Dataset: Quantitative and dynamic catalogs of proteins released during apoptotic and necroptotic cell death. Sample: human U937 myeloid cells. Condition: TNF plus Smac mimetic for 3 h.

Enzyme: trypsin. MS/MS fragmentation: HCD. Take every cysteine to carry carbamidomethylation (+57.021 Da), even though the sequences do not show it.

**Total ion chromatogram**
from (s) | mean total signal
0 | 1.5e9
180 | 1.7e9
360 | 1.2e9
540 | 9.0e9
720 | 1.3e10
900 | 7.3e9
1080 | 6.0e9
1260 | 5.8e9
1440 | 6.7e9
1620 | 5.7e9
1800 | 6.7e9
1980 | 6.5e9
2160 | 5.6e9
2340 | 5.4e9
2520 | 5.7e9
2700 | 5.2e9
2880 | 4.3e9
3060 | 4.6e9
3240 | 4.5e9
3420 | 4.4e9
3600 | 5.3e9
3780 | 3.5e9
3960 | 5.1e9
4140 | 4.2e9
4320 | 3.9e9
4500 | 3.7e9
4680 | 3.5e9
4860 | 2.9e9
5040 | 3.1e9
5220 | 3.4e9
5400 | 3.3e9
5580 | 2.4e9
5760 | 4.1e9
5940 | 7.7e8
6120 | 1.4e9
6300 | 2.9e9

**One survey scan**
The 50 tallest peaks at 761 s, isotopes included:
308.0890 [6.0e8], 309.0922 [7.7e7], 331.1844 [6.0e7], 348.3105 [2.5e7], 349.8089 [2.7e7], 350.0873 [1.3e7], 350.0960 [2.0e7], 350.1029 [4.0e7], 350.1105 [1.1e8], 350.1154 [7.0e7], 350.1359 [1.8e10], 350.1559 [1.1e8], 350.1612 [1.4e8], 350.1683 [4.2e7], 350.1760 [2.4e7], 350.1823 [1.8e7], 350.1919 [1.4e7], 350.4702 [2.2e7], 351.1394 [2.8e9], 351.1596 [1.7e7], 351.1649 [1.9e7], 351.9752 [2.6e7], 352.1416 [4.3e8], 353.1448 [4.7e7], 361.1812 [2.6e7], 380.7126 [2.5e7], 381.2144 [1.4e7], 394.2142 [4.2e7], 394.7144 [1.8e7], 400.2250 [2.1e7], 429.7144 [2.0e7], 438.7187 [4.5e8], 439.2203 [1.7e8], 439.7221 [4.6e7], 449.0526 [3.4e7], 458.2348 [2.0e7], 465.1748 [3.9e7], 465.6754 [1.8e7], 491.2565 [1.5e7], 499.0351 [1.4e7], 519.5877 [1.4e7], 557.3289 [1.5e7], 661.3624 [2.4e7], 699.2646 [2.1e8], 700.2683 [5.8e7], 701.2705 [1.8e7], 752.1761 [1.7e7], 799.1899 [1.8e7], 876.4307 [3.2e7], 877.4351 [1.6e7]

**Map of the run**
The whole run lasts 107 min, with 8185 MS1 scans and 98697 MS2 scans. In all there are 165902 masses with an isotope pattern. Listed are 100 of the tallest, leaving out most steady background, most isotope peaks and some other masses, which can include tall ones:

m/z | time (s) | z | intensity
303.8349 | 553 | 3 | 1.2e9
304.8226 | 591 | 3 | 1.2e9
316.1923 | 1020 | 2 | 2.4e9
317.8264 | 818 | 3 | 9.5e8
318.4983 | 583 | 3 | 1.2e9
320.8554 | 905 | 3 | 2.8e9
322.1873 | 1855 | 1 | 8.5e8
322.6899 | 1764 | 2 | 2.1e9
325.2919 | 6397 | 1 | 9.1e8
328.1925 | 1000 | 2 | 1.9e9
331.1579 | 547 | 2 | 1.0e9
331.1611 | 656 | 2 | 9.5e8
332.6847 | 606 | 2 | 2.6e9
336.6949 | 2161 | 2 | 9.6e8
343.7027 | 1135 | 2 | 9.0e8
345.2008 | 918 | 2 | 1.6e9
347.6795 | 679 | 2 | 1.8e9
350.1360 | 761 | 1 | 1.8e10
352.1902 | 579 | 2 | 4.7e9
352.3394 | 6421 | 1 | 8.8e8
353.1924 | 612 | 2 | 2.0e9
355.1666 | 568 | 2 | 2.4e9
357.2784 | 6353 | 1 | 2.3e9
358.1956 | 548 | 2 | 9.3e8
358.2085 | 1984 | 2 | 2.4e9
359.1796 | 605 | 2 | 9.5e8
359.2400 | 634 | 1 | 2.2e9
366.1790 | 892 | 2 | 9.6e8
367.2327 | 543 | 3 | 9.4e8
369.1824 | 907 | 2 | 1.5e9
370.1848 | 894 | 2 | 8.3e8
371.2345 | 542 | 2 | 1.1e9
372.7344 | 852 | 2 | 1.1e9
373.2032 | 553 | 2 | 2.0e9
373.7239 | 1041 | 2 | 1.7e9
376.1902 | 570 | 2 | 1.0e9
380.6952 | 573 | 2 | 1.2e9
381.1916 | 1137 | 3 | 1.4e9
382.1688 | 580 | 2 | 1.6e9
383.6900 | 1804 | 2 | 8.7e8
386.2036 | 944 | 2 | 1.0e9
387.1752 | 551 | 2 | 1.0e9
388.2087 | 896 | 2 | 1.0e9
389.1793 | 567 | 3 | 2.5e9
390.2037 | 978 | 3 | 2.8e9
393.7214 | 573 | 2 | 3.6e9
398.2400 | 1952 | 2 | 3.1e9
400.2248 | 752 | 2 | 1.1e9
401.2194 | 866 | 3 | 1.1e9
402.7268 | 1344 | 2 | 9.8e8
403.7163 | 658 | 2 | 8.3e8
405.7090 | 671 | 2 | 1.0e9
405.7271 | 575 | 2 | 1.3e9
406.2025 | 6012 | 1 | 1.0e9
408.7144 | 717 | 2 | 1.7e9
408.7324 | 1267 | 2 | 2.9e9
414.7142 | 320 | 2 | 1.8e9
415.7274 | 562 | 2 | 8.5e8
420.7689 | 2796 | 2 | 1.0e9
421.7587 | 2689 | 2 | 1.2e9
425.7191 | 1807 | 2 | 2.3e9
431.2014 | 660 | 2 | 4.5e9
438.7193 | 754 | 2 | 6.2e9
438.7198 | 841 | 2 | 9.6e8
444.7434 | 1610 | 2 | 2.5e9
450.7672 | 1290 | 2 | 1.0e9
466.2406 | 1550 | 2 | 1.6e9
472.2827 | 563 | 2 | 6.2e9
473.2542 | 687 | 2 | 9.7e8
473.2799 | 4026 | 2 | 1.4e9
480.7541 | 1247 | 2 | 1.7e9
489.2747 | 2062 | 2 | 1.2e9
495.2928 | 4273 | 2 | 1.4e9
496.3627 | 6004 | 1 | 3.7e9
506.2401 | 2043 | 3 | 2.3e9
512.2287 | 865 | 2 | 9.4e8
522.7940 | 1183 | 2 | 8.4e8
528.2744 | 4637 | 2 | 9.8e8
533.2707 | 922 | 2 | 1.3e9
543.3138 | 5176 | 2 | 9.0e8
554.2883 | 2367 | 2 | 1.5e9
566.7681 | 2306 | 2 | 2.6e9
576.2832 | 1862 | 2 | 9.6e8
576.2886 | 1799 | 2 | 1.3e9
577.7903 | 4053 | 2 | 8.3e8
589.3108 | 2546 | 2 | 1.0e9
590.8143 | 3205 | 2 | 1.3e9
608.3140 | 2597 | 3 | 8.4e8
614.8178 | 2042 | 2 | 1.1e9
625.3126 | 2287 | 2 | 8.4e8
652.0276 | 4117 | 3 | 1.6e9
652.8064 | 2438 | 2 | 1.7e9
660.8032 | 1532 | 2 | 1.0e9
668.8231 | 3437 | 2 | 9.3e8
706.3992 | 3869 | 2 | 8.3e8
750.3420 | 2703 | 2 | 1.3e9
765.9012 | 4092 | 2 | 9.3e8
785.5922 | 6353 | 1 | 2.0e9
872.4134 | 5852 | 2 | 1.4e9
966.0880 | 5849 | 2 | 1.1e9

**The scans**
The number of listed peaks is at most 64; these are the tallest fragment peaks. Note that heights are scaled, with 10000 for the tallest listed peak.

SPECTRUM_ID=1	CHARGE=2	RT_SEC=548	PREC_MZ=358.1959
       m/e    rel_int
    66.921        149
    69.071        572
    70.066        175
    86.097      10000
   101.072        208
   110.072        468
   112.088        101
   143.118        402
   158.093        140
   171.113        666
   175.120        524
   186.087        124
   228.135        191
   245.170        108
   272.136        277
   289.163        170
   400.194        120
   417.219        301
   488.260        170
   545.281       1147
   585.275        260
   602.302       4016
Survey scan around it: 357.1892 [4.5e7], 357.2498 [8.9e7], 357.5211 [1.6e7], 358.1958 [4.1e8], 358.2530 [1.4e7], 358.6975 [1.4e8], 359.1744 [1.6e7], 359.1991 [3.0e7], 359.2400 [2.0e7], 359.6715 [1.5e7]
Fragment ions: 86.10 (Imm-L/I); 602.30 (y6); 545.28 (y5); 171.11 (b2); 175.12 (y1); 143.12 (a2); 417.22 (y3); 272.14 (y2-NH3); 585.28 (y6-NH3); 101.07 (Imm-Q); 228.14 (b3); 289.16 (y2); 488.26 (y4); 158.09 (y1-NH3); 186.09 (internal-GGA); 400.19 (y3-NH3); 112.09 (Imm-R-NH3)
Sequence: IGGAQNR (prob. 0.99)
From: Macrophage migration inhibitory factor (MIF, P14174)

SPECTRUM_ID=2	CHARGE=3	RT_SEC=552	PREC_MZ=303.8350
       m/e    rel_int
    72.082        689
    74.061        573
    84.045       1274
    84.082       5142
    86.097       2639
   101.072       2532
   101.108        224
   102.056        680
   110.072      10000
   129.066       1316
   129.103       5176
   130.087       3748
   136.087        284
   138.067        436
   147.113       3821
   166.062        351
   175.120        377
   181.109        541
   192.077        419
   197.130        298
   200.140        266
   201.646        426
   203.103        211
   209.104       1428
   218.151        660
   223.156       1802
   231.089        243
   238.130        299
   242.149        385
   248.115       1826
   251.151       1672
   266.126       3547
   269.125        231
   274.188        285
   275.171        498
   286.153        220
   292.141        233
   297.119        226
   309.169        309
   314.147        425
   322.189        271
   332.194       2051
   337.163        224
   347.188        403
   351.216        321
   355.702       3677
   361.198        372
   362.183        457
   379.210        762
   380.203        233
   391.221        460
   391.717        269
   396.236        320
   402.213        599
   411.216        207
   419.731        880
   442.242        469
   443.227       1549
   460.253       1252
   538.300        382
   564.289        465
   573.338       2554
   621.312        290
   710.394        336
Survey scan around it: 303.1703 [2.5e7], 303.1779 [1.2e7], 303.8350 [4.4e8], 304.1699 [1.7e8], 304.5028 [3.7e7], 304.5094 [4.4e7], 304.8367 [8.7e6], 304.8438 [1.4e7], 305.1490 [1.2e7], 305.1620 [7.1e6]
Fragment ions: 110.07 (Imm-H); 129.10 (y1-H2O); 84.08 (Imm-K-NH3); 147.11 (y1); 130.09 (y1-NH3); 355.70 (y7^2); 266.13 (internal-GAH); 86.10 (Imm-L/I); 573.34 (y6); 101.07 (a2); 332.19 (y4); 223.16 (internal-HL-CO); 251.15 (internal-HL); 443.23 (y5-NH3); 209.10 (internal-AH); 129.07 (b2); 84.05 (Imm-Q-NH3); 460.25 (y5); 419.73 (y9^2); 379.21 (internal-HLQ); 218.15 (y2); 74.06 (y1^2); 181.11 (internal-AH-CO); 275.17 (y3); 391.22 (y8^2); 314.15 (internal-QGGA); 347.19 (y7-NH3^2); 242.15 (internal-LQ); 710.39 (y7); 309.17 (a4); 322.19 (internal-AHL); 200.14 (y2-H2O); 101.11 (Imm-K); 337.16 (b4); 411.22 (y9-NH3^2)
Sequence: AGAHLQGGAK (prob. 0.99)
From: Glyceraldehyde-3-phosphate dehydrogenase (GAPDH, P04406)

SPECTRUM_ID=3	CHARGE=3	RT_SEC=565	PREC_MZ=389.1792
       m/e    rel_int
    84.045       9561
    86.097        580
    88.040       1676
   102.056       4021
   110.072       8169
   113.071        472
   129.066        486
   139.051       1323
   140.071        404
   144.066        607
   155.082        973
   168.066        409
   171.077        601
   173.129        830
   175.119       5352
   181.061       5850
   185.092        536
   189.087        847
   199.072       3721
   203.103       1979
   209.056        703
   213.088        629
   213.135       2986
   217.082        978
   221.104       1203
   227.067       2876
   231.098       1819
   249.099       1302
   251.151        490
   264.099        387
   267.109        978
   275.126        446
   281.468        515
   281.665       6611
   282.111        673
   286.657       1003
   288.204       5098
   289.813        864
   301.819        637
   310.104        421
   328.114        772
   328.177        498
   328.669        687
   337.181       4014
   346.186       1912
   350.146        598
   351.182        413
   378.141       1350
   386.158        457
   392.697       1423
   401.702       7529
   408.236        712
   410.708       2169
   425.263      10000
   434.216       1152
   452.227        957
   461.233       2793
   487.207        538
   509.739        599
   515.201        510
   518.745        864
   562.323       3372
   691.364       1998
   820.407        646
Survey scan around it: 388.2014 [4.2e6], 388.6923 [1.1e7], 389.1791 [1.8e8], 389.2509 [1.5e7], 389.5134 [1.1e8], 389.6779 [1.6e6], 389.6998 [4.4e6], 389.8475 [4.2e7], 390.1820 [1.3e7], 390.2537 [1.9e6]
Fragment ions: 425.26 (y3); 84.05 (Imm-E-H2O); 110.07 (Imm-H); 401.70 (y6-H2O^2); 281.67 (y4^2); 175.12 (y1); 288.20 (y2); 102.06 (a1); 337.18 (y5-H2O^2); 562.32 (y4); 213.14 (y3^2); 227.07 (b2-H2O); 461.23 (y7^2); 410.71 (y6^2); 691.36 (y5); 203.10 (internal-TE-CO); 346.19 (y5^2); 231.10 (internal-TE); 88.04 (Imm-D); 249.10 (internal-EH-H2O); 217.08 (a2); 267.11 (internal-EH); 452.23 (y7-H2O^2); 518.75 (y8^2); 328.11 (b3-H2O); 408.24 (y3-NH3); 820.41 (y6); 213.09 (internal-TE-H2O); 509.74 (y8-H2O^2); 86.10 (Imm-L/I); 487.21 (b8-H2O^2); 251.15 (internal-HL); 275.13 (internal-HH)
Sequence: EDTEEHHLR (prob. 0.99)
From: Heterogeneous nuclear ribonucleoprotein A1 (HNRNPA1, P09651) (or a close relative)

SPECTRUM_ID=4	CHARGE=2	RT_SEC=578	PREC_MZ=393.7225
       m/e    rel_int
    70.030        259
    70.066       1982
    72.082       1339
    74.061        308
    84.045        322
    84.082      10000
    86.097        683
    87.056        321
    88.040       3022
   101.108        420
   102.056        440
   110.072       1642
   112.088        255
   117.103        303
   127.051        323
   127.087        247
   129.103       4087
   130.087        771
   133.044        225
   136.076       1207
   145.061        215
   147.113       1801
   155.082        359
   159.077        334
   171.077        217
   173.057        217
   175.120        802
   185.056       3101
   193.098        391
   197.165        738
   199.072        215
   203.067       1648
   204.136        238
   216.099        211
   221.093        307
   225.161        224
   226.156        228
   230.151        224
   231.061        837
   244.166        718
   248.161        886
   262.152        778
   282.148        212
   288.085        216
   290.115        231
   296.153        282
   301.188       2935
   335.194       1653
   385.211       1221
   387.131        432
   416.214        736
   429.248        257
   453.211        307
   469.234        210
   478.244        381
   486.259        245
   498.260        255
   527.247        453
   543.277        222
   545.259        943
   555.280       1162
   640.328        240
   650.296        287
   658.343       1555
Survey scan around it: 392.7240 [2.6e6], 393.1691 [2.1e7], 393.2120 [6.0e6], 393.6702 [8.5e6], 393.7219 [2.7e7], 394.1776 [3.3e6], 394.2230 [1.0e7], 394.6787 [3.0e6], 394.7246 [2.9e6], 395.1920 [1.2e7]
Fragment ions: 84.08 (Imm-K-NH3); 129.10 (y1-H2O); 88.04 (Imm-D); 301.19 (y3); 70.07 (Imm-P); 147.11 (y1); 658.34 (y6); 385.21 (prec-NH3^2); 545.26 (y5); 130.09 (y1-NH3); 416.21 (y4); 244.17 (y2); 86.10 (Imm-L/I); 527.25 (y5-H2O); 102.06 (Imm-E); 101.11 (a1); 84.05 (Imm-E-H2O); 486.26 (b4); 640.33 (b6); 226.16 (y2-H2O); 225.16 (b2-NH3); 543.28 (b5); 469.23 (b4-NH3)
Sequence: KLEDGPK (prob. 0.99)
From: Elongation factor 1-alpha 1 (EEF1A1, P68104) (or a close relative)

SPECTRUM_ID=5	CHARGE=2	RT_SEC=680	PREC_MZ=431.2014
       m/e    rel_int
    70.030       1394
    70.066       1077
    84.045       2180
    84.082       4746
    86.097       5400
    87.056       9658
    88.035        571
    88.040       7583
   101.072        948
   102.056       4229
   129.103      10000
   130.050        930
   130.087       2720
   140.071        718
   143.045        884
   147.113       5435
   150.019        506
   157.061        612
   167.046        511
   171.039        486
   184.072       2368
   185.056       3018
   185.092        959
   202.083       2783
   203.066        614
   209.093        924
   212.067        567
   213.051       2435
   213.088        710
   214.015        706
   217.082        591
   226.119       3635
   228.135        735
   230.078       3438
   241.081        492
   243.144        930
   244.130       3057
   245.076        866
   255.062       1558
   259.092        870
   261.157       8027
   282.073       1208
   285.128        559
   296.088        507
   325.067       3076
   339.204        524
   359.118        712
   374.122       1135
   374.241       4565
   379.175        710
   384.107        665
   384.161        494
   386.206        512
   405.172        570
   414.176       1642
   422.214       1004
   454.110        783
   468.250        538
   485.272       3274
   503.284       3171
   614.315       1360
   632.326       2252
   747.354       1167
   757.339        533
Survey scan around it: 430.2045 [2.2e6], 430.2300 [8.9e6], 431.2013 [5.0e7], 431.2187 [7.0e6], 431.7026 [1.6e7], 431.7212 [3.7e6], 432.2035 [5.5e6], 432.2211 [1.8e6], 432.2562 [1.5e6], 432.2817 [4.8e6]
Fragment ions: 129.10 (y1-H2O); 87.06 (a1); 261.16 (y2); 88.04 (Imm-D); 147.11 (y1); 86.10 (Imm-L/I); 84.08 (Imm-K-NH3); 374.24 (y3); 102.06 (Imm-E); 230.08 (b2); 485.27 (y4-H2O); 503.28 (y4); 244.13 (y2-NH3); 202.08 (a2); 130.09 (y1-NH3); 213.05 (b2-NH3); 632.33 (y5); 84.05 (Imm-E-H2O); 614.32 (y5-H2O); 747.35 (y6); 374.12 (internal-DEE); 243.14 (y2-H2O); 259.09 (internal-EE); 245.08 (internal-DE); 228.14 (internal-LN); 359.12 (b3); 217.08 (internal-DE-CO); 212.07 (b2-H2O); 241.08 (internal-EE-H2O)
Sequence: NDEELNK (prob. 0.99)
From: Histone H2AX (H2AX, P16104) (or a close relative)

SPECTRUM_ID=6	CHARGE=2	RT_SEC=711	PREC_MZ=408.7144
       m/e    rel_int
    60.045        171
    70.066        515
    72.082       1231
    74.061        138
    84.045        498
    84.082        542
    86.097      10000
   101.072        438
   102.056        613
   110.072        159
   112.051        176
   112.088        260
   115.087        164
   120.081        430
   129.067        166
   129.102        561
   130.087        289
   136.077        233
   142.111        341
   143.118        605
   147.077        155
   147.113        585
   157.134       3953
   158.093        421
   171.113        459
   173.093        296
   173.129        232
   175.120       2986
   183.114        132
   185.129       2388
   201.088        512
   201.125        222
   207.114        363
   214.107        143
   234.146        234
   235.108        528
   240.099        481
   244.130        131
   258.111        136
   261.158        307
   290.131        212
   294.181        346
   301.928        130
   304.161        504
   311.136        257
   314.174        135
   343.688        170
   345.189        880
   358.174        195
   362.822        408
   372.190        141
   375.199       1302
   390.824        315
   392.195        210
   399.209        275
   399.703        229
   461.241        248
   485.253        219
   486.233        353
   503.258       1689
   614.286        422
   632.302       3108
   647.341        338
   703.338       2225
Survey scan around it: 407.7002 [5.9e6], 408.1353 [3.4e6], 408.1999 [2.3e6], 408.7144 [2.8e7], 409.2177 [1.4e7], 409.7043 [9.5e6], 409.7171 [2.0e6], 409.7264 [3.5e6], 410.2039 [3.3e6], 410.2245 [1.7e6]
Fragment ions: 86.10 (Imm-L/I); 157.13 (a2); 632.30 (y5); 175.12 (y1); 185.13 (b2); 703.34 (y6); 503.26 (y4); 375.20 (y3); 102.06 (Imm-E); 201.09 (internal-AE); 304.16 (y2); 84.05 (Imm-E-H2O); 240.10 (internal-EQ-H2O); 101.07 (Imm-Q); 614.29 (y5-H2O); 158.09 (y1-NH3); 486.23 (y4-NH3); 173.09 (internal-AE-CO); 112.09 (Imm-R-NH3); 485.25 (y4-H2O); 358.17 (y3-NH3); 258.11 (internal-EQ); 314.17 (b3)
Sequence: LAEQAER (prob. 0.99)
From: 14-3-3 protein epsilon (YWHAE, P62258) (or a close relative)

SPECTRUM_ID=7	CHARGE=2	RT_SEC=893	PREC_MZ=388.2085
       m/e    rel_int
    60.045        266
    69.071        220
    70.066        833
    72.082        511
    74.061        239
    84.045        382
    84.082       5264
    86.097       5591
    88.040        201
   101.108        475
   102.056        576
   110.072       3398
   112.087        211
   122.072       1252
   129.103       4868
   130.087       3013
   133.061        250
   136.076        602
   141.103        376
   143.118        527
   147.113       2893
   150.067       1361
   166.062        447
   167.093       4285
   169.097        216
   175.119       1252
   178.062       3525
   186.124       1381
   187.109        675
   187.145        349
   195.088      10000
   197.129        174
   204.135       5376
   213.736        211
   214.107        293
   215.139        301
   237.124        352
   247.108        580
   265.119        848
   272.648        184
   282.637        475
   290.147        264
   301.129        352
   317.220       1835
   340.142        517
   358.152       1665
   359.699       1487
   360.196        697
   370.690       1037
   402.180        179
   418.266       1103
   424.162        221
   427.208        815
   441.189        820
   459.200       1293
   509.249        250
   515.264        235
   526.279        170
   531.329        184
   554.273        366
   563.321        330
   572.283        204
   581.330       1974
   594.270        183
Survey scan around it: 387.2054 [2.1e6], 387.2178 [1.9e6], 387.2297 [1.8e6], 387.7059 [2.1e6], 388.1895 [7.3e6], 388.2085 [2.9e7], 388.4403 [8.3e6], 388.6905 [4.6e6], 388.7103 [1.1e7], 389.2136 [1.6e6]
Fragment ions: 195.09 (b2); 86.10 (Imm-L/I); 204.14 (y2); 84.08 (Imm-K-NH3); 129.10 (y1-H2O); 167.09 (a2); 110.07 (Imm-H); 130.09 (y1-NH3); 147.11 (y1); 581.33 (y5); 317.22 (y3); 358.15 (b3); 359.70 (y6^2); 186.12 (y2-H2O); 459.20 (b4); 418.27 (y4); 265.12 (internal-YT); 441.19 (b4-H2O); 187.11 (y2-NH3); 136.08 (Imm-Y); 247.11 (internal-YT-H2O); 340.14 (b3-H2O); 101.11 (Imm-K); 554.27 (b5-H2O); 237.12 (internal-YT-CO); 301.13 (internal-HY); 187.15 (internal-TI-CO); 563.32 (y5-H2O); 215.14 (internal-TI); 74.06 (Imm-T); 515.26 (internal-HYTI); 572.28 (b5); 402.18 (internal-HYT); 197.13 (internal-TI-H2O)
Sequence: GHYTIGK (prob. 0.99)
From: Tubulin alpha-1B chain (TUBA1B, P68363) (or a close relative)

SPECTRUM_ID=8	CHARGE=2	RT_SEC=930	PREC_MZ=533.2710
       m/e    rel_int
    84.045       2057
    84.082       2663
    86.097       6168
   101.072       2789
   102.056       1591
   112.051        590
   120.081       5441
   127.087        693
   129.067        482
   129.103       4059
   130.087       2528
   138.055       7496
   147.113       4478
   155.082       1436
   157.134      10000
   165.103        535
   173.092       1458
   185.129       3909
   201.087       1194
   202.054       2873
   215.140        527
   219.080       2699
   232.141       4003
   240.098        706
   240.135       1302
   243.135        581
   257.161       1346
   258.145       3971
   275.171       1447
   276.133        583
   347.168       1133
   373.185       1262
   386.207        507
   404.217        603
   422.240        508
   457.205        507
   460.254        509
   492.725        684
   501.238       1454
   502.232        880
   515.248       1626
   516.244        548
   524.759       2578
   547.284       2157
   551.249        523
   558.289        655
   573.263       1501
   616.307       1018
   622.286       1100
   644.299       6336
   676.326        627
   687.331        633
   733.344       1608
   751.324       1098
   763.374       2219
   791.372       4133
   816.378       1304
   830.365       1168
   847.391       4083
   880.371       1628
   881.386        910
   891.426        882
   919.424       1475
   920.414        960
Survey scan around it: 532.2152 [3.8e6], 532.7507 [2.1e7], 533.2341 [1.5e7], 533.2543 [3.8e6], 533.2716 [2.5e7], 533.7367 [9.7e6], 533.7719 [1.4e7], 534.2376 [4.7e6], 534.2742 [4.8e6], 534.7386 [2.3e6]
Fragment ions: 644.30 (b6); 120.08 (Imm-F); 147.11 (y1); 791.37 (b7); 129.10 (y1-H2O); 258.15 (y2-NH3); 101.07 (Imm-Q); 84.08 (Imm-K-NH3); 524.76 (prec-NH3^2); 130.09 (y1-NH3); 763.37 (a7); 547.28 (y5-NH3); 84.05 (Imm-E-H2O); 102.06 (Imm-E); 573.26 (b5); 919.42 (b8); 275.17 (y2); 257.16 (y2-H2O); 373.19 (b3); 616.31 (a6); 891.43 (y8-H2O); 502.23 (b4); 676.33 (y6-NH3); 422.24 (y3)
Sequence: RTDEAAFQK (prob. 0.99)
From: Protein S100-A4 (S100A4, P26447)
Likely co-fragmented peptide: AM[Oxidation]NGESLDGR/2 at m/z 533.23, with 219.08 (b2); 232.14 (y2); 347.17 (y3); 460.25 (y4); 733.34 (y7); 847.39 (y8)

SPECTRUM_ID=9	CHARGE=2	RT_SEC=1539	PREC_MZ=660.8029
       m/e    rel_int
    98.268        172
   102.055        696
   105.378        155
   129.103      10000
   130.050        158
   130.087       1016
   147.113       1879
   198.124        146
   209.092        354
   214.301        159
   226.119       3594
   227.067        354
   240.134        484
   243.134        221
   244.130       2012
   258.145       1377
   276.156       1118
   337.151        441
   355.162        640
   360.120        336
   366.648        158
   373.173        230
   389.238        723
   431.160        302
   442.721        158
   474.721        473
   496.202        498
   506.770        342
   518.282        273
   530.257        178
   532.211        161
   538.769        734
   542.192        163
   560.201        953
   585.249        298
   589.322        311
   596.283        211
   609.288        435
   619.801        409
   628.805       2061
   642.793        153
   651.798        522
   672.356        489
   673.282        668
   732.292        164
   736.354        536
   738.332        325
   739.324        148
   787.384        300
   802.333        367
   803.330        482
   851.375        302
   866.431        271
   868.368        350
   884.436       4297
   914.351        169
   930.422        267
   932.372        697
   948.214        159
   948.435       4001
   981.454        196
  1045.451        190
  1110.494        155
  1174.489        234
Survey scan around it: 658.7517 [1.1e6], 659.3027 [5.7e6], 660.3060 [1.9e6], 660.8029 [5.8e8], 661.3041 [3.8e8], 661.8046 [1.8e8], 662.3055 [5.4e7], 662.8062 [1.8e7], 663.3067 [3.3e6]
Fragment ions: 129.10 (y1-H2O); 884.44 (y8-CH4SO); 948.44 (y8); 628.81 (prec-CH4SO^2); 147.11 (y1); 258.15 (y2-H2O); 276.16 (y2); 130.09 (y1-NH3); 560.20 (internal-PDM[Oxidation]AE); 538.77 (y9^2); 389.24 (y3); 932.37 (b8); 102.06 (a1); 673.28 (internal-PDM[Oxidation]AEI); 355.16 (b3-H2O); 736.35 (y6); 651.80 (prec-H2O^2); 672.36 (y6-CH4SO); 803.33 (b7); 474.72 (y8^2); 227.07 (b2-H2O); 868.37 (b8-CH4SO); 506.77 (y9-CH4SO^2); 360.12 (internal-PDM[Oxidation]); 589.32 (y5); 851.38 (y7); 431.16 (internal-PDM[Oxidation]A); 787.38 (y7-CH4SO); 585.25 (b5); 518.28 (y4); 930.42 (y8-H2O); 1174.49 (b10); 373.17 (b3); 596.28 (y10^2); 981.45 (b9-CH4SO); 1045.45 (b9); 530.26 (y9-NH3^2); 914.35 (b8-H2O); 732.29 (b6); 130.05 (b1); 442.72 (y8-CH4SO^2); 366.65 (b6^2); 1110.49 (b10-CH4SO); 739.32 (b7-CH4SO)
Sequence: [Acetyl]-SDKPDM[Oxidation]AEIEK (prob. 0.99)
From: Thymosin beta-4 (TMSB4X, P62328)

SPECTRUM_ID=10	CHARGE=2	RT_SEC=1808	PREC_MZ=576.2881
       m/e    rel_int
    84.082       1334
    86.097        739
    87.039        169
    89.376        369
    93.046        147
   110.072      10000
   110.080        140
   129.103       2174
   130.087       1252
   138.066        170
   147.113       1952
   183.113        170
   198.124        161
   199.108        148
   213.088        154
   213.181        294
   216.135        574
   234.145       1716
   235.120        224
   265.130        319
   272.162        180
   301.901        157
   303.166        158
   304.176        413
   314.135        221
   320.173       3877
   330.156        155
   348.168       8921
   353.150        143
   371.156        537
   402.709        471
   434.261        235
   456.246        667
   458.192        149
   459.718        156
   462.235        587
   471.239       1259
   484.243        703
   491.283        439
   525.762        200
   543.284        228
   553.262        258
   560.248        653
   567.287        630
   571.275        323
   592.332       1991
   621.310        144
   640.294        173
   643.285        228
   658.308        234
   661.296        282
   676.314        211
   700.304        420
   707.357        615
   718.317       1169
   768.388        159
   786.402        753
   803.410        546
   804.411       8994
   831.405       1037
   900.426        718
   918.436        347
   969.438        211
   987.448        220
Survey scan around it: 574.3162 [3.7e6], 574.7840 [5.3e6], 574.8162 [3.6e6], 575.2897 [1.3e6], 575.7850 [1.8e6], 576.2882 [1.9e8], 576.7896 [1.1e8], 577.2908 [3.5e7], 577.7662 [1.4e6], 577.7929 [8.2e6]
Fragment ions: 110.07 (Imm-H); 804.41 (y8); 348.17 (b3); 320.17 (a3); 129.10 (y1-H2O); 592.33 (y6); 147.11 (y1); 234.15 (y2); 84.08 (Imm-K-NH3); 471.24 (y9^2); 130.09 (y1-NH3); 718.32 (b7); 831.41 (b8); 786.40 (y8-H2O); 86.10 (Imm-L/I); 900.43 (b9-H2O); 484.24 (internal-PDTGI); 560.25 (b5); 567.29 (prec-H2O^2); 707.36 (y7); 462.24 (y9-H2O^2); 216.14 (y2-H2O); 803.41 (a8); 371.16 (internal-PDTG); 402.71 (y8^2); 491.28 (y5); 700.30 (b7-H2O); 918.44 (b9); 571.28 (internal-PDTGIS); 661.30 (b6); 434.26 (y4); 643.29 (b6-H2O); 235.12 (internal-HP); 314.14 (internal-PDT); 987.45 (b10-H2O); 272.16 (internal-TGI); 183.11 (a2); 303.17 (y3-H2O); 459.72 (b9^2); 330.16 (b3-H2O); 213.09 (internal-PD)
Sequence: [Gln->pyro-Glu]-QVHPDTGISSK (prob. 0.99)
From: Histone H2B type 1-J (H2BC11, P06899) (or a close relative)

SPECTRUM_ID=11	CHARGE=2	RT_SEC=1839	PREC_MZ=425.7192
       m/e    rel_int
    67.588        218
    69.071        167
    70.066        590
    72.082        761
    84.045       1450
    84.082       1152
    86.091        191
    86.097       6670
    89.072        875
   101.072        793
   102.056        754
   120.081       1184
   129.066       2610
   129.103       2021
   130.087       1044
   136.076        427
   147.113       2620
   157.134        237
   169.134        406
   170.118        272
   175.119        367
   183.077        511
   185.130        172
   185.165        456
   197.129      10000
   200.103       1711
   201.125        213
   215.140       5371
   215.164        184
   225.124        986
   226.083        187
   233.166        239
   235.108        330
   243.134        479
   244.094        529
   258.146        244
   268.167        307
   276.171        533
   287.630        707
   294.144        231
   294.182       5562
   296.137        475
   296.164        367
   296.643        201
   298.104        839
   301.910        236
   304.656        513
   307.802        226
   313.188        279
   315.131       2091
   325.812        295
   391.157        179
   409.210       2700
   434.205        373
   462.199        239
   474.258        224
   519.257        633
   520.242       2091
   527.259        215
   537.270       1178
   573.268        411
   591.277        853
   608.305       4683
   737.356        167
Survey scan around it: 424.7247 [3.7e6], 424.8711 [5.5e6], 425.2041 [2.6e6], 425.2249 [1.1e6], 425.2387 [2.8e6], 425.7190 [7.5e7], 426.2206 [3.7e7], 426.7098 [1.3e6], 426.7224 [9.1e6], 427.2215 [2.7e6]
Fragment ions: 86.10 (Imm-L/I); 294.18 (y2); 215.14 (a2); 608.31 (y5); 409.21 (y3); 147.11 (y1); 315.13 (internal-AQD); 520.24 (y4-NH3); 129.10 (y1-H2O); 200.10 (internal-AQ); 84.05 (Imm-E-H2O); 120.08 (Imm-F); 537.27 (y4); 84.08 (Imm-K-NH3); 130.09 (y1-NH3); 225.12 (b2-H2O); 591.28 (y5-NH3); 101.07 (Imm-Q); 102.06 (a1); 519.26 (y4-H2O); 276.17 (y2-H2O); 244.09 (internal-QD); 304.66 (y5^2); 243.13 (b2); 296.16 (b3-H2O); 313.19 (internal-IAQ); 462.20 (internal-AQDF); 157.13 (internal-IA-CO); 185.13 (internal-IA)
Sequence: EIAQDFK (prob. 0.99)
From: Histone H3.2 (H3C15, Q71DI3) (or a close relative)

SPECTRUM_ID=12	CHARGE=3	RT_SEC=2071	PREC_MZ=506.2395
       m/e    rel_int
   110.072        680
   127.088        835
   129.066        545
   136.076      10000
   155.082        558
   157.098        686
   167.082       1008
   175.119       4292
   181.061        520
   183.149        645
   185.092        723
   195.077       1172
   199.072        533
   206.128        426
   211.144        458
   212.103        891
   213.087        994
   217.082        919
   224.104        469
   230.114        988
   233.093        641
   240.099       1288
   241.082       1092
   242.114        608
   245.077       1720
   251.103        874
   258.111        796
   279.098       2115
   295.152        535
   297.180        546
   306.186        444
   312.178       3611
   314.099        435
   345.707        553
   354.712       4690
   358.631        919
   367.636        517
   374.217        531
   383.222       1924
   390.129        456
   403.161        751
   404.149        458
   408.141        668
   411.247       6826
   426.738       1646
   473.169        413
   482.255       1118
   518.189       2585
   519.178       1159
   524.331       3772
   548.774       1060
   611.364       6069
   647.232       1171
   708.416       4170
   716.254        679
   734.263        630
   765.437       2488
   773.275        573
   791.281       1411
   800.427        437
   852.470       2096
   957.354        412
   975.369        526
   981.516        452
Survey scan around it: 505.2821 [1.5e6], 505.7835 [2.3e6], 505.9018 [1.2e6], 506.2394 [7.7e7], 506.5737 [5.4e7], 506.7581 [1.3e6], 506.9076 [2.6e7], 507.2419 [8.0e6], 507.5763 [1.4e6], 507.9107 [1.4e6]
Fragment ions: 136.08 (Imm-Y); 411.25 (y3); 611.36 (y5); 354.71 (y6^2); 175.12 (y1); 708.42 (y6); 524.33 (y4); 312.18 (y2); 518.19 (b4-H2O); 765.44 (y7); 279.10 (internal-YD); 852.47 (y8); 383.22 (y7^2); 245.08 (internal-DE); 426.74 (y8^2); 791.28 (b7-H2O); 240.10 (b2-H2O); 647.23 (b5-H2O); 519.18 (b4-NH3); 482.26 (y9-H2O^2); 241.08 (b2-NH3); 548.77 (y10^2); 167.08 (internal-PS-H2O); 230.11 (a2); 217.08 (internal-ES); 251.10 (internal-YD-CO); 127.09 (internal-GP-CO); 258.11 (b2); 403.16 (b3-H2O); 185.09 (internal-PS); 157.10 (internal-PS-CO); 110.07 (Imm-H); 408.14 (internal-EYD); 734.26 (b6-H2O); 242.11 (internal-SGP); 155.08 (internal-GP); 345.71 (y6-H2O^2); 297.18 (y5-H2O^2); 295.15 (y2-NH3); 199.07 (internal-ES-H2O); 374.22 (y7-H2O^2); 975.37 (b9-H2O); 224.10 (internal-SGP-H2O); 404.15 (b3-NH3); 390.13 (internal-EYD-H2O); 981.52 (y9); 306.19 (y5^2); 206.13 (y3^2)
Sequence: QEYDESGPSIVHR (prob. 0.99)
From: Actin, cytoplasmic 2 (ACTG1, P63261) (or a close relative)

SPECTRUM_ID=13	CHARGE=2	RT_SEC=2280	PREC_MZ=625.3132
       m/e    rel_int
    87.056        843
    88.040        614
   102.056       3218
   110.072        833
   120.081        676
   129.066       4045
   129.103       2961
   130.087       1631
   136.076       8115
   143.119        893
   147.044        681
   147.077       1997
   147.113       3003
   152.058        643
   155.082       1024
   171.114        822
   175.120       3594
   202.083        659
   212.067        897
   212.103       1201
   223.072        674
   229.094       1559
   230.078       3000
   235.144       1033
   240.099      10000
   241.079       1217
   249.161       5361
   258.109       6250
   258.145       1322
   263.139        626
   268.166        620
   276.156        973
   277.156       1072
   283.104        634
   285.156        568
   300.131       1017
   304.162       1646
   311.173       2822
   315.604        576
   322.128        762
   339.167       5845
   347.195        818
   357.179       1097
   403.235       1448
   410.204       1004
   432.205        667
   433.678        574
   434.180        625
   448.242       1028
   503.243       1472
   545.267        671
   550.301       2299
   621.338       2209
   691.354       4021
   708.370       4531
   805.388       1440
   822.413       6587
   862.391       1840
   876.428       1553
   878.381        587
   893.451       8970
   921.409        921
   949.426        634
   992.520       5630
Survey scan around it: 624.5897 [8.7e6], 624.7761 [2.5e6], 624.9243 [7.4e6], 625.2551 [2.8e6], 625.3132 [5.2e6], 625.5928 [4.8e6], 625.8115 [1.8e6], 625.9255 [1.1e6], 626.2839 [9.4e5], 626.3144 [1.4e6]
Fragment ions: 240.10 (b2-H2O); 893.45 (y8); 822.41 (y7); 258.11 (b2); 339.17 (b3-H2O); 992.52 (y9); 708.37 (y6); 175.12 (y1); 102.06 (a1); 311.17 (y5^2); 550.30 (y4); 621.34 (y5); 304.16 (y2); 876.43 (y8-NH3); 403.24 (y3); 805.39 (y7-NH3); 241.08 (b2-NH3); 357.18 (b3); 410.20 (b4-H2O); 143.12 (internal-VA-CO); 87.06 (Imm-N); 171.11 (internal-VA); 120.08 (Imm-F); 202.08 (internal-NS); 285.16 (internal-VAN)
Sequence: EQVANSAFVER (prob. 0.99)
From: Heat shock protein HSP 90-beta (HSP90AB1, P08238) (or a close relative)

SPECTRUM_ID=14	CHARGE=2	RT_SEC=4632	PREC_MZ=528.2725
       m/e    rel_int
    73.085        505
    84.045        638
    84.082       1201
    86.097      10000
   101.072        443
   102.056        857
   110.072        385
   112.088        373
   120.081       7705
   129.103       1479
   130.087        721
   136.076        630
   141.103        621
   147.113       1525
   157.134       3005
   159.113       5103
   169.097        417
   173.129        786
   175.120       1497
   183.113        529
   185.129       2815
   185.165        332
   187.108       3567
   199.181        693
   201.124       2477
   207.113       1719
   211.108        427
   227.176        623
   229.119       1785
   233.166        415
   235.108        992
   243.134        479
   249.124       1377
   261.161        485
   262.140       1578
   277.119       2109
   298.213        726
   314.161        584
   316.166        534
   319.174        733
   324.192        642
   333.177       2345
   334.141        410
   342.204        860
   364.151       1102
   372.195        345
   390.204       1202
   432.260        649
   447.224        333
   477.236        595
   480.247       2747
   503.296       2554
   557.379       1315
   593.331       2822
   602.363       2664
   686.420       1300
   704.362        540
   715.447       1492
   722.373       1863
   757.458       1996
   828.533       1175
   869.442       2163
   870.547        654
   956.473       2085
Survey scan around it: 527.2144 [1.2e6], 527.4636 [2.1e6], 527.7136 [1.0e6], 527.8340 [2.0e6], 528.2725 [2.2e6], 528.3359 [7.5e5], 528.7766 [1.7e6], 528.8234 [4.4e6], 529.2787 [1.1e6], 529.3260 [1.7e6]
Fragment ions: 86.10 (Imm-L/I); 120.08 (Imm-F); 159.11 (a2); 187.11 (b2); 593.33 (y5); 480.25 (y4); 333.18 (y3); 869.44 (y7); 277.12 (internal-FE); 956.47 (y8); 722.37 (y6); 207.11 (internal-SF-CO); 262.14 (y2); 147.11 (y1); 129.10 (y1-H2O); 249.12 (internal-FE-CO); 390.20 (internal-FEL); 84.08 (Imm-K-NH3); 364.15 (internal-SFE); 235.11 (internal-SF); 102.06 (Imm-E); 130.09 (y1-NH3); 84.05 (Imm-E-H2O); 477.24 (internal-SFEL); 704.36 (y6-H2O); 316.17 (b3-H2O); 261.16 (internal-LF); 243.13 (internal-EL); 169.10 (b2-H2O); 233.17 (internal-LF-CO); 334.14 (internal-FAD); 372.20 (internal-FEL-H2O); 447.22 (internal-LFAD)
Sequence: VSFELFADK (prob. 0.99)
From: Peptidyl-prolyl cis-trans isomerase A (PPIA, P62937)
Likely co-fragmented peptide: EVLLVALGSR/2 at m/z 528.82, with 175.12 (y1); 229.12 (b2); 319.17 (y3); 342.20 (b3); 432.26 (y4); 503.30 (y5); 602.36 (y6); 715.45 (y7); 828.53 (y8)

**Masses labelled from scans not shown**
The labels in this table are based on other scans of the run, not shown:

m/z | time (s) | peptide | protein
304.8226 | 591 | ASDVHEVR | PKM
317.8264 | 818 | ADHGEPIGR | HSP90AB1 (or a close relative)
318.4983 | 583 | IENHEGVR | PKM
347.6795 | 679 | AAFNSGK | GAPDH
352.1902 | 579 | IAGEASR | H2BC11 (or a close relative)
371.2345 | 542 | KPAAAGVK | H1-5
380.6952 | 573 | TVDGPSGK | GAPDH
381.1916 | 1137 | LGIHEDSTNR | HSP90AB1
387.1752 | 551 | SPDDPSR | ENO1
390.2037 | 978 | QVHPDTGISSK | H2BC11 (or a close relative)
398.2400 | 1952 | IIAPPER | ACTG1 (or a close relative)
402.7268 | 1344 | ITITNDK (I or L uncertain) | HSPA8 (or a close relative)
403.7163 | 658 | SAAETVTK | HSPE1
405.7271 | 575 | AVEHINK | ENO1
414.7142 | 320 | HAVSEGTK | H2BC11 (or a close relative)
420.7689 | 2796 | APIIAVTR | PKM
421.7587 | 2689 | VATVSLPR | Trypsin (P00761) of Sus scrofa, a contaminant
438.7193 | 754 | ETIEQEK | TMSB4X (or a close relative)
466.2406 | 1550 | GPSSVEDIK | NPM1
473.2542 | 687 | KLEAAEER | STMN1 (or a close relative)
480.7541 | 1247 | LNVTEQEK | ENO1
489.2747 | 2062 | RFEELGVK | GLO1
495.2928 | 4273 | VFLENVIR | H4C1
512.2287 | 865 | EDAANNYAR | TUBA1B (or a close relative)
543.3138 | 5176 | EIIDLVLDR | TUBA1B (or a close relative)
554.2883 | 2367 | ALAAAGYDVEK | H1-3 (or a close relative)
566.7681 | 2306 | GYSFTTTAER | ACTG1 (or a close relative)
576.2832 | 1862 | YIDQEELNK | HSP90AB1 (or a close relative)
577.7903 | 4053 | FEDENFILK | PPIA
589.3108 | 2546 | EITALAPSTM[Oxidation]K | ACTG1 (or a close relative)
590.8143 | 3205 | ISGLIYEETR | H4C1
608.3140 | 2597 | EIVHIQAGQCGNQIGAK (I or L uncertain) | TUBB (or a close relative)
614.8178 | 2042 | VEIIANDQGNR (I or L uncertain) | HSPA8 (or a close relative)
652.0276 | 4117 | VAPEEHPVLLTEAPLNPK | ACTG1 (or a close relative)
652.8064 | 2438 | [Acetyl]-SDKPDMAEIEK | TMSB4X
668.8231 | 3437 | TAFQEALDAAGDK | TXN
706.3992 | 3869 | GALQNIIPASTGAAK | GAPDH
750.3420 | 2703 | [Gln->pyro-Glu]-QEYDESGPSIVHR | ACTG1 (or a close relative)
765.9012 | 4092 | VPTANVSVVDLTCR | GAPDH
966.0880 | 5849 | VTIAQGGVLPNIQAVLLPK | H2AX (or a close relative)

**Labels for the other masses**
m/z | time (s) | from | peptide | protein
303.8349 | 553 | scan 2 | AGAHLQGGAK | GAPDH
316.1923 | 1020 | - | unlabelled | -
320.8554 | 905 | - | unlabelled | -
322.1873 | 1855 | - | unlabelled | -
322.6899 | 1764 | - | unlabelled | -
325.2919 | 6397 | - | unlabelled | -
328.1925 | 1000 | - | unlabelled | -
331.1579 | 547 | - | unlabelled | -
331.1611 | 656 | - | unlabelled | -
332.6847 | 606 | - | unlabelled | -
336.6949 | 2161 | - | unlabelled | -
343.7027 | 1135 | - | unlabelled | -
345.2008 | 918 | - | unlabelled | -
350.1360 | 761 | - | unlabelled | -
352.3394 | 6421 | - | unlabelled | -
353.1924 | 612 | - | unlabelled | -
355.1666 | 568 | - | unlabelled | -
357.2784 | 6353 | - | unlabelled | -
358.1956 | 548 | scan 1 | IGGAQNR | MIF
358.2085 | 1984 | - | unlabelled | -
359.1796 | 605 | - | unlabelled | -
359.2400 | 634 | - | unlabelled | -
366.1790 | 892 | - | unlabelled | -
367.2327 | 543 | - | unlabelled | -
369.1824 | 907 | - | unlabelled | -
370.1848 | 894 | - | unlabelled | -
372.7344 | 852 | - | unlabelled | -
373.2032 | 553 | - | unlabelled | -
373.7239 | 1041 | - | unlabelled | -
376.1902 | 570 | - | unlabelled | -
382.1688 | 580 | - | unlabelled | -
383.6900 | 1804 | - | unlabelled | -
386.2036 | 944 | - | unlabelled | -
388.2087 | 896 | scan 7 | GHYTIGK | TUBA1B (or a close relative)
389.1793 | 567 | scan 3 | EDTEEHHLR | HNRNPA1 (or a close relative)
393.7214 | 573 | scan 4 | KLEDGPK | EEF1A1 (or a close relative)
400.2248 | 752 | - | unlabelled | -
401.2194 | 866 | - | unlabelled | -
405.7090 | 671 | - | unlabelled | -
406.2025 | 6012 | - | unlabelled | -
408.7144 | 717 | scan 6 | LAEQAER | YWHAE (or a close relative)
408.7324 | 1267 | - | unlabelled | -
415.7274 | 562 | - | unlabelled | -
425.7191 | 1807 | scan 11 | EIAQDFK | H3C15 (or a close relative)
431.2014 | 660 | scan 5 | NDEELNK | H2AX (or a close relative)
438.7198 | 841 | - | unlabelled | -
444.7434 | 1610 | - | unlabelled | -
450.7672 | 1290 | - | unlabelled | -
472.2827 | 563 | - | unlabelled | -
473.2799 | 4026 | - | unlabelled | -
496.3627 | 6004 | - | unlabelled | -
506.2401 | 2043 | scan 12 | QEYDESGPSIVHR | ACTG1 (or a close relative)
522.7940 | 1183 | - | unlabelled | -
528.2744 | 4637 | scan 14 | VSFELFADK | PPIA
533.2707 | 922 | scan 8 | RTDEAAFQK | S100A4
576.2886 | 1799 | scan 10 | [Gln->pyro-Glu]-QVHPDTGISSK | H2BC11 (or a close relative)
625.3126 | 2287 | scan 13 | EQVANSAFVER | HSP90AB1 (or a close relative)
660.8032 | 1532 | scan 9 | [Acetyl]-SDKPDM[Oxidation]AEIEK | TMSB4X
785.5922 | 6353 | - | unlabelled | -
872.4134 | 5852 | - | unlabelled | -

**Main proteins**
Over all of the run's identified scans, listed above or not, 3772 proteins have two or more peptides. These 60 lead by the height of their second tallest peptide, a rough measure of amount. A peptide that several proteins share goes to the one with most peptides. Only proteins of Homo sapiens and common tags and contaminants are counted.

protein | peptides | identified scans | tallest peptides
Actin, cytoplasmic 2 (ACTG1, P63261) | 72 | 482 | 3.6e9 3.1e9 2.6e9
Histone H2AX (H2AX, P16104) | 21 | 46 | 4.5e9 3.0e9 1.4e9
Histone H2B type 1-J (H2BC11, P06899) (or a close relative) | 18 | 113 | 4.7e9 2.8e9 1.8e9
Histone H3.2 (H3C15, Q71DI3) | 21 | 59 | 6.2e9 2.3e9 8.7e8
Thymosin beta-4 (TMSB4X, P62328) | 3 | 51 | 6.2e9 1.7e9 2.4e7
Histone H1.3 (H1-3, P16402) | 7 | 20 | 1.8e9 1.5e9 7.9e8
Heat shock protein HSP 90-beta (HSP90AB1, P08238) | 63 | 262 | 1.4e9 1.3e9 1.1e9
Alpha-enolase (ENO1, P06733) | 43 | 208 | 1.7e9 1.3e9 1.1e9
Histone H4 (H4C1, P62805) | 18 | 91 | 1.4e9 1.3e9 7.5e8
Pyruvate kinase PKM (PKM, P14618) | 63 | 230 | 1.2e9 1.2e9 1.0e9
Glyceraldehyde-3-phosphate dehydrogenase (GAPDH, P04406) | 39 | 196 | 1.8e9 1.2e9 1.2e9
Histone H1.5 (H1-5, P16401) | 9 | 20 | 1.3e9 1.1e9 6.0e8
Heat shock cognate 71 kDa protein (HSPA8, P11142) | 54 | 209 | 1.1e9 9.8e8 8.4e8
Tubulin alpha-1B chain (TUBA1B, P68363) (or a close relative) | 42 | 151 | 1.0e9 9.4e8 9.0e8
Elongation factor 1-alpha 1 (EEF1A1, P68104) (or a close relative) | 43 | 184 | 3.6e9 8.7e8 7.0e8
Tubulin beta chain (TUBB, P07437) | 39 | 270 | 1.3e9 8.4e8 5.1e8
Peptidyl-prolyl cis-trans isomerase A (PPIA, P62937) | 18 | 145 | 9.8e8 8.3e8 4.3e8
Fructose-bisphosphate aldolase A (ALDOA, P04075) | 37 | 126 | 1.2e9 7.8e8 7.4e8
Heterogeneous nuclear ribonucleoproteins A2/B1 (HNRNPA2B1, P22626) | 26 | 92 | 8.3e8 7.7e8 7.6e8
Protein disulfide-isomerase (P4HB, P07237) | 49 | 195 | 7.5e8 7.5e8 7.3e8
Thioredoxin (TXN, P10599) | 7 | 31 | 9.3e8 7.4e8 7.2e8
Stathmin (STMN1, P16949) | 9 | 30 | 9.7e8 7.1e8 5.0e8
Calreticulin (CALR, P27797) | 31 | 115 | 1.4e9 7.0e8 5.2e8
10 kDa heat shock protein, mitochondrial (HSPE1, P61604) | 9 | 37 | 8.3e8 6.0e8 2.9e8
L-lactate dehydrogenase A chain (LDHA, P00338) | 23 | 53 | 7.0e8 5.9e8 3.5e8
ADP/ATP translocase 2 (SLC25A5, P05141) | 26 | 44 | 6.6e8 5.9e8 5.4e8
60 kDa heat shock protein, mitochondrial (HSPD1, P10809) | 44 | 166 | 7.5e8 5.8e8 4.9e8
Profilin-1 (PFN1, P07737) | 16 | 55 | 7.4e8 5.5e8 2.6e8
Nucleophosmin (NPM1, P06748) | 15 | 54 | 1.6e9 5.4e8 3.5e8
Protease 1 (P15636, Achromobacter lyticus), a common contaminant | 20 | 56 | 7.8e8 5.3e8 2.1e8
Galectin-1 (LGALS1, P09382) | 13 | 40 | 5.2e8 5.2e8 4.4e8
Phosphoglycerate kinase 1 (PGK1, P00558) | 39 | 158 | 5.8e8 5.1e8 4.9e8
Plastin-2 (LCP1, P13796) | 54 | 179 | 5.7e8 5.0e8 4.7e8
Elongation factor 2 (EEF2, P13639) | 59 | 209 | 5.1e8 4.9e8 4.6e8
Tropomyosin alpha-4 chain (TPM4, P67936) | 23 | 42 | 6.6e8 4.8e8 3.3e8
Heterogeneous nuclear ribonucleoproteins C1/C2 (HNRNPC, P07910) | 17 | 38 | 6.4e8 4.8e8 3.8e8
Ubiquitin-ribosomal protein eS31 fusion protein (RPS27A, P62979) | 22 | 62 | 7.1e8 4.7e8 4.4e8
Macrophage migration inhibitory factor (MIF, P14174) | 4 | 23 | 9.3e8 4.7e8 1.9e8
Nucleolin (NCL, P19338) | 32 | 63 | 5.5e8 4.5e8 4.4e8
High mobility group protein B1 (HMGB1, P09429) | 15 | 40 | 4.9e8 4.4e8 2.5e8
Peroxiredoxin-1 (PRDX1, Q06830) | 15 | 39 | 8.2e8 4.4e8 4.2e8
Coronin-1A (CORO1A, P31146) | 28 | 43 | 4.4e8 4.2e8 3.8e8
Moesin (MSN, P26038) | 45 | 115 | 7.1e8 4.1e8 3.0e8
Triosephosphate isomerase (TPI1, P60174) | 25 | 67 | 7.6e8 4.1e8 4.1e8
Trypsin (P00761, Sus scrofa), a common contaminant | 7 | 10 | 1.2e9 4.1e8 2.5e7
Heterogeneous nuclear ribonucleoprotein A1 (HNRNPA1, P09651) (or a close relative) | 29 | 86 | 2.5e9 4.0e8 2.4e8
Small ribosomal subunit protein eS19 (RPS19, P39019) | 10 | 16 | 6.1e8 4.0e8 2.8e8
Small ribosomal subunit protein eS4, X isoform (RPS4X, P62701) | 24 | 42 | 4.8e8 3.9e8 1.4e8
Transgelin-2 (TAGLN2, P37802) | 18 | 46 | 6.5e8 3.8e8 2.0e8
Deoxyuridine 5'-triphosphate nucleotidohydrolase, mitochondrial (DUT, P33316) | 13 | 43 | 6.6e8 3.8e8 2.8e8
Large ribosomal subunit protein eL15 (RPL15, P61313) | 12 | 18 | 4.7e8 3.8e8 3.6e8
High mobility group protein B2 (HMGB2, P26583) | 10 | 23 | 4.3e8 3.7e8 5.2e7
Endoplasmic reticulum chaperone BiP (HSPA5, P11021) | 36 | 91 | 5.3e8 3.6e8 2.2e8
Heat shock protein HSP 90-alpha (HSP90AA1, P07900) | 27 | 67 | 4.3e8 3.6e8 3.1e8
Isoform 3 of Nucleoside diphosphate kinase B (NME2, P22392-2) (or a close relative) | 16 | 33 | 5.0e8 3.3e8 2.5e8
14-3-3 protein zeta/delta (YWHAZ, P63104) | 9 | 21 | 3.5e8 3.3e8 2.8e8
Protein S100-A4 (S100A4, P26447) | 6 | 21 | 1.3e9 3.3e8 1.9e8
Large ribosomal subunit protein uL2 (RPL8, P62917) | 11 | 15 | 3.9e8 3.3e8 3.2e8
Histone-binding protein RBBP7 (RBBP7, Q16576) | 23 | 55 | 3.4e8 3.2e8 1.1e8
Large ribosomal subunit protein uL18 (RPL5, P46777) | 17 | 40 | 3.8e8 3.2e8 1.1e8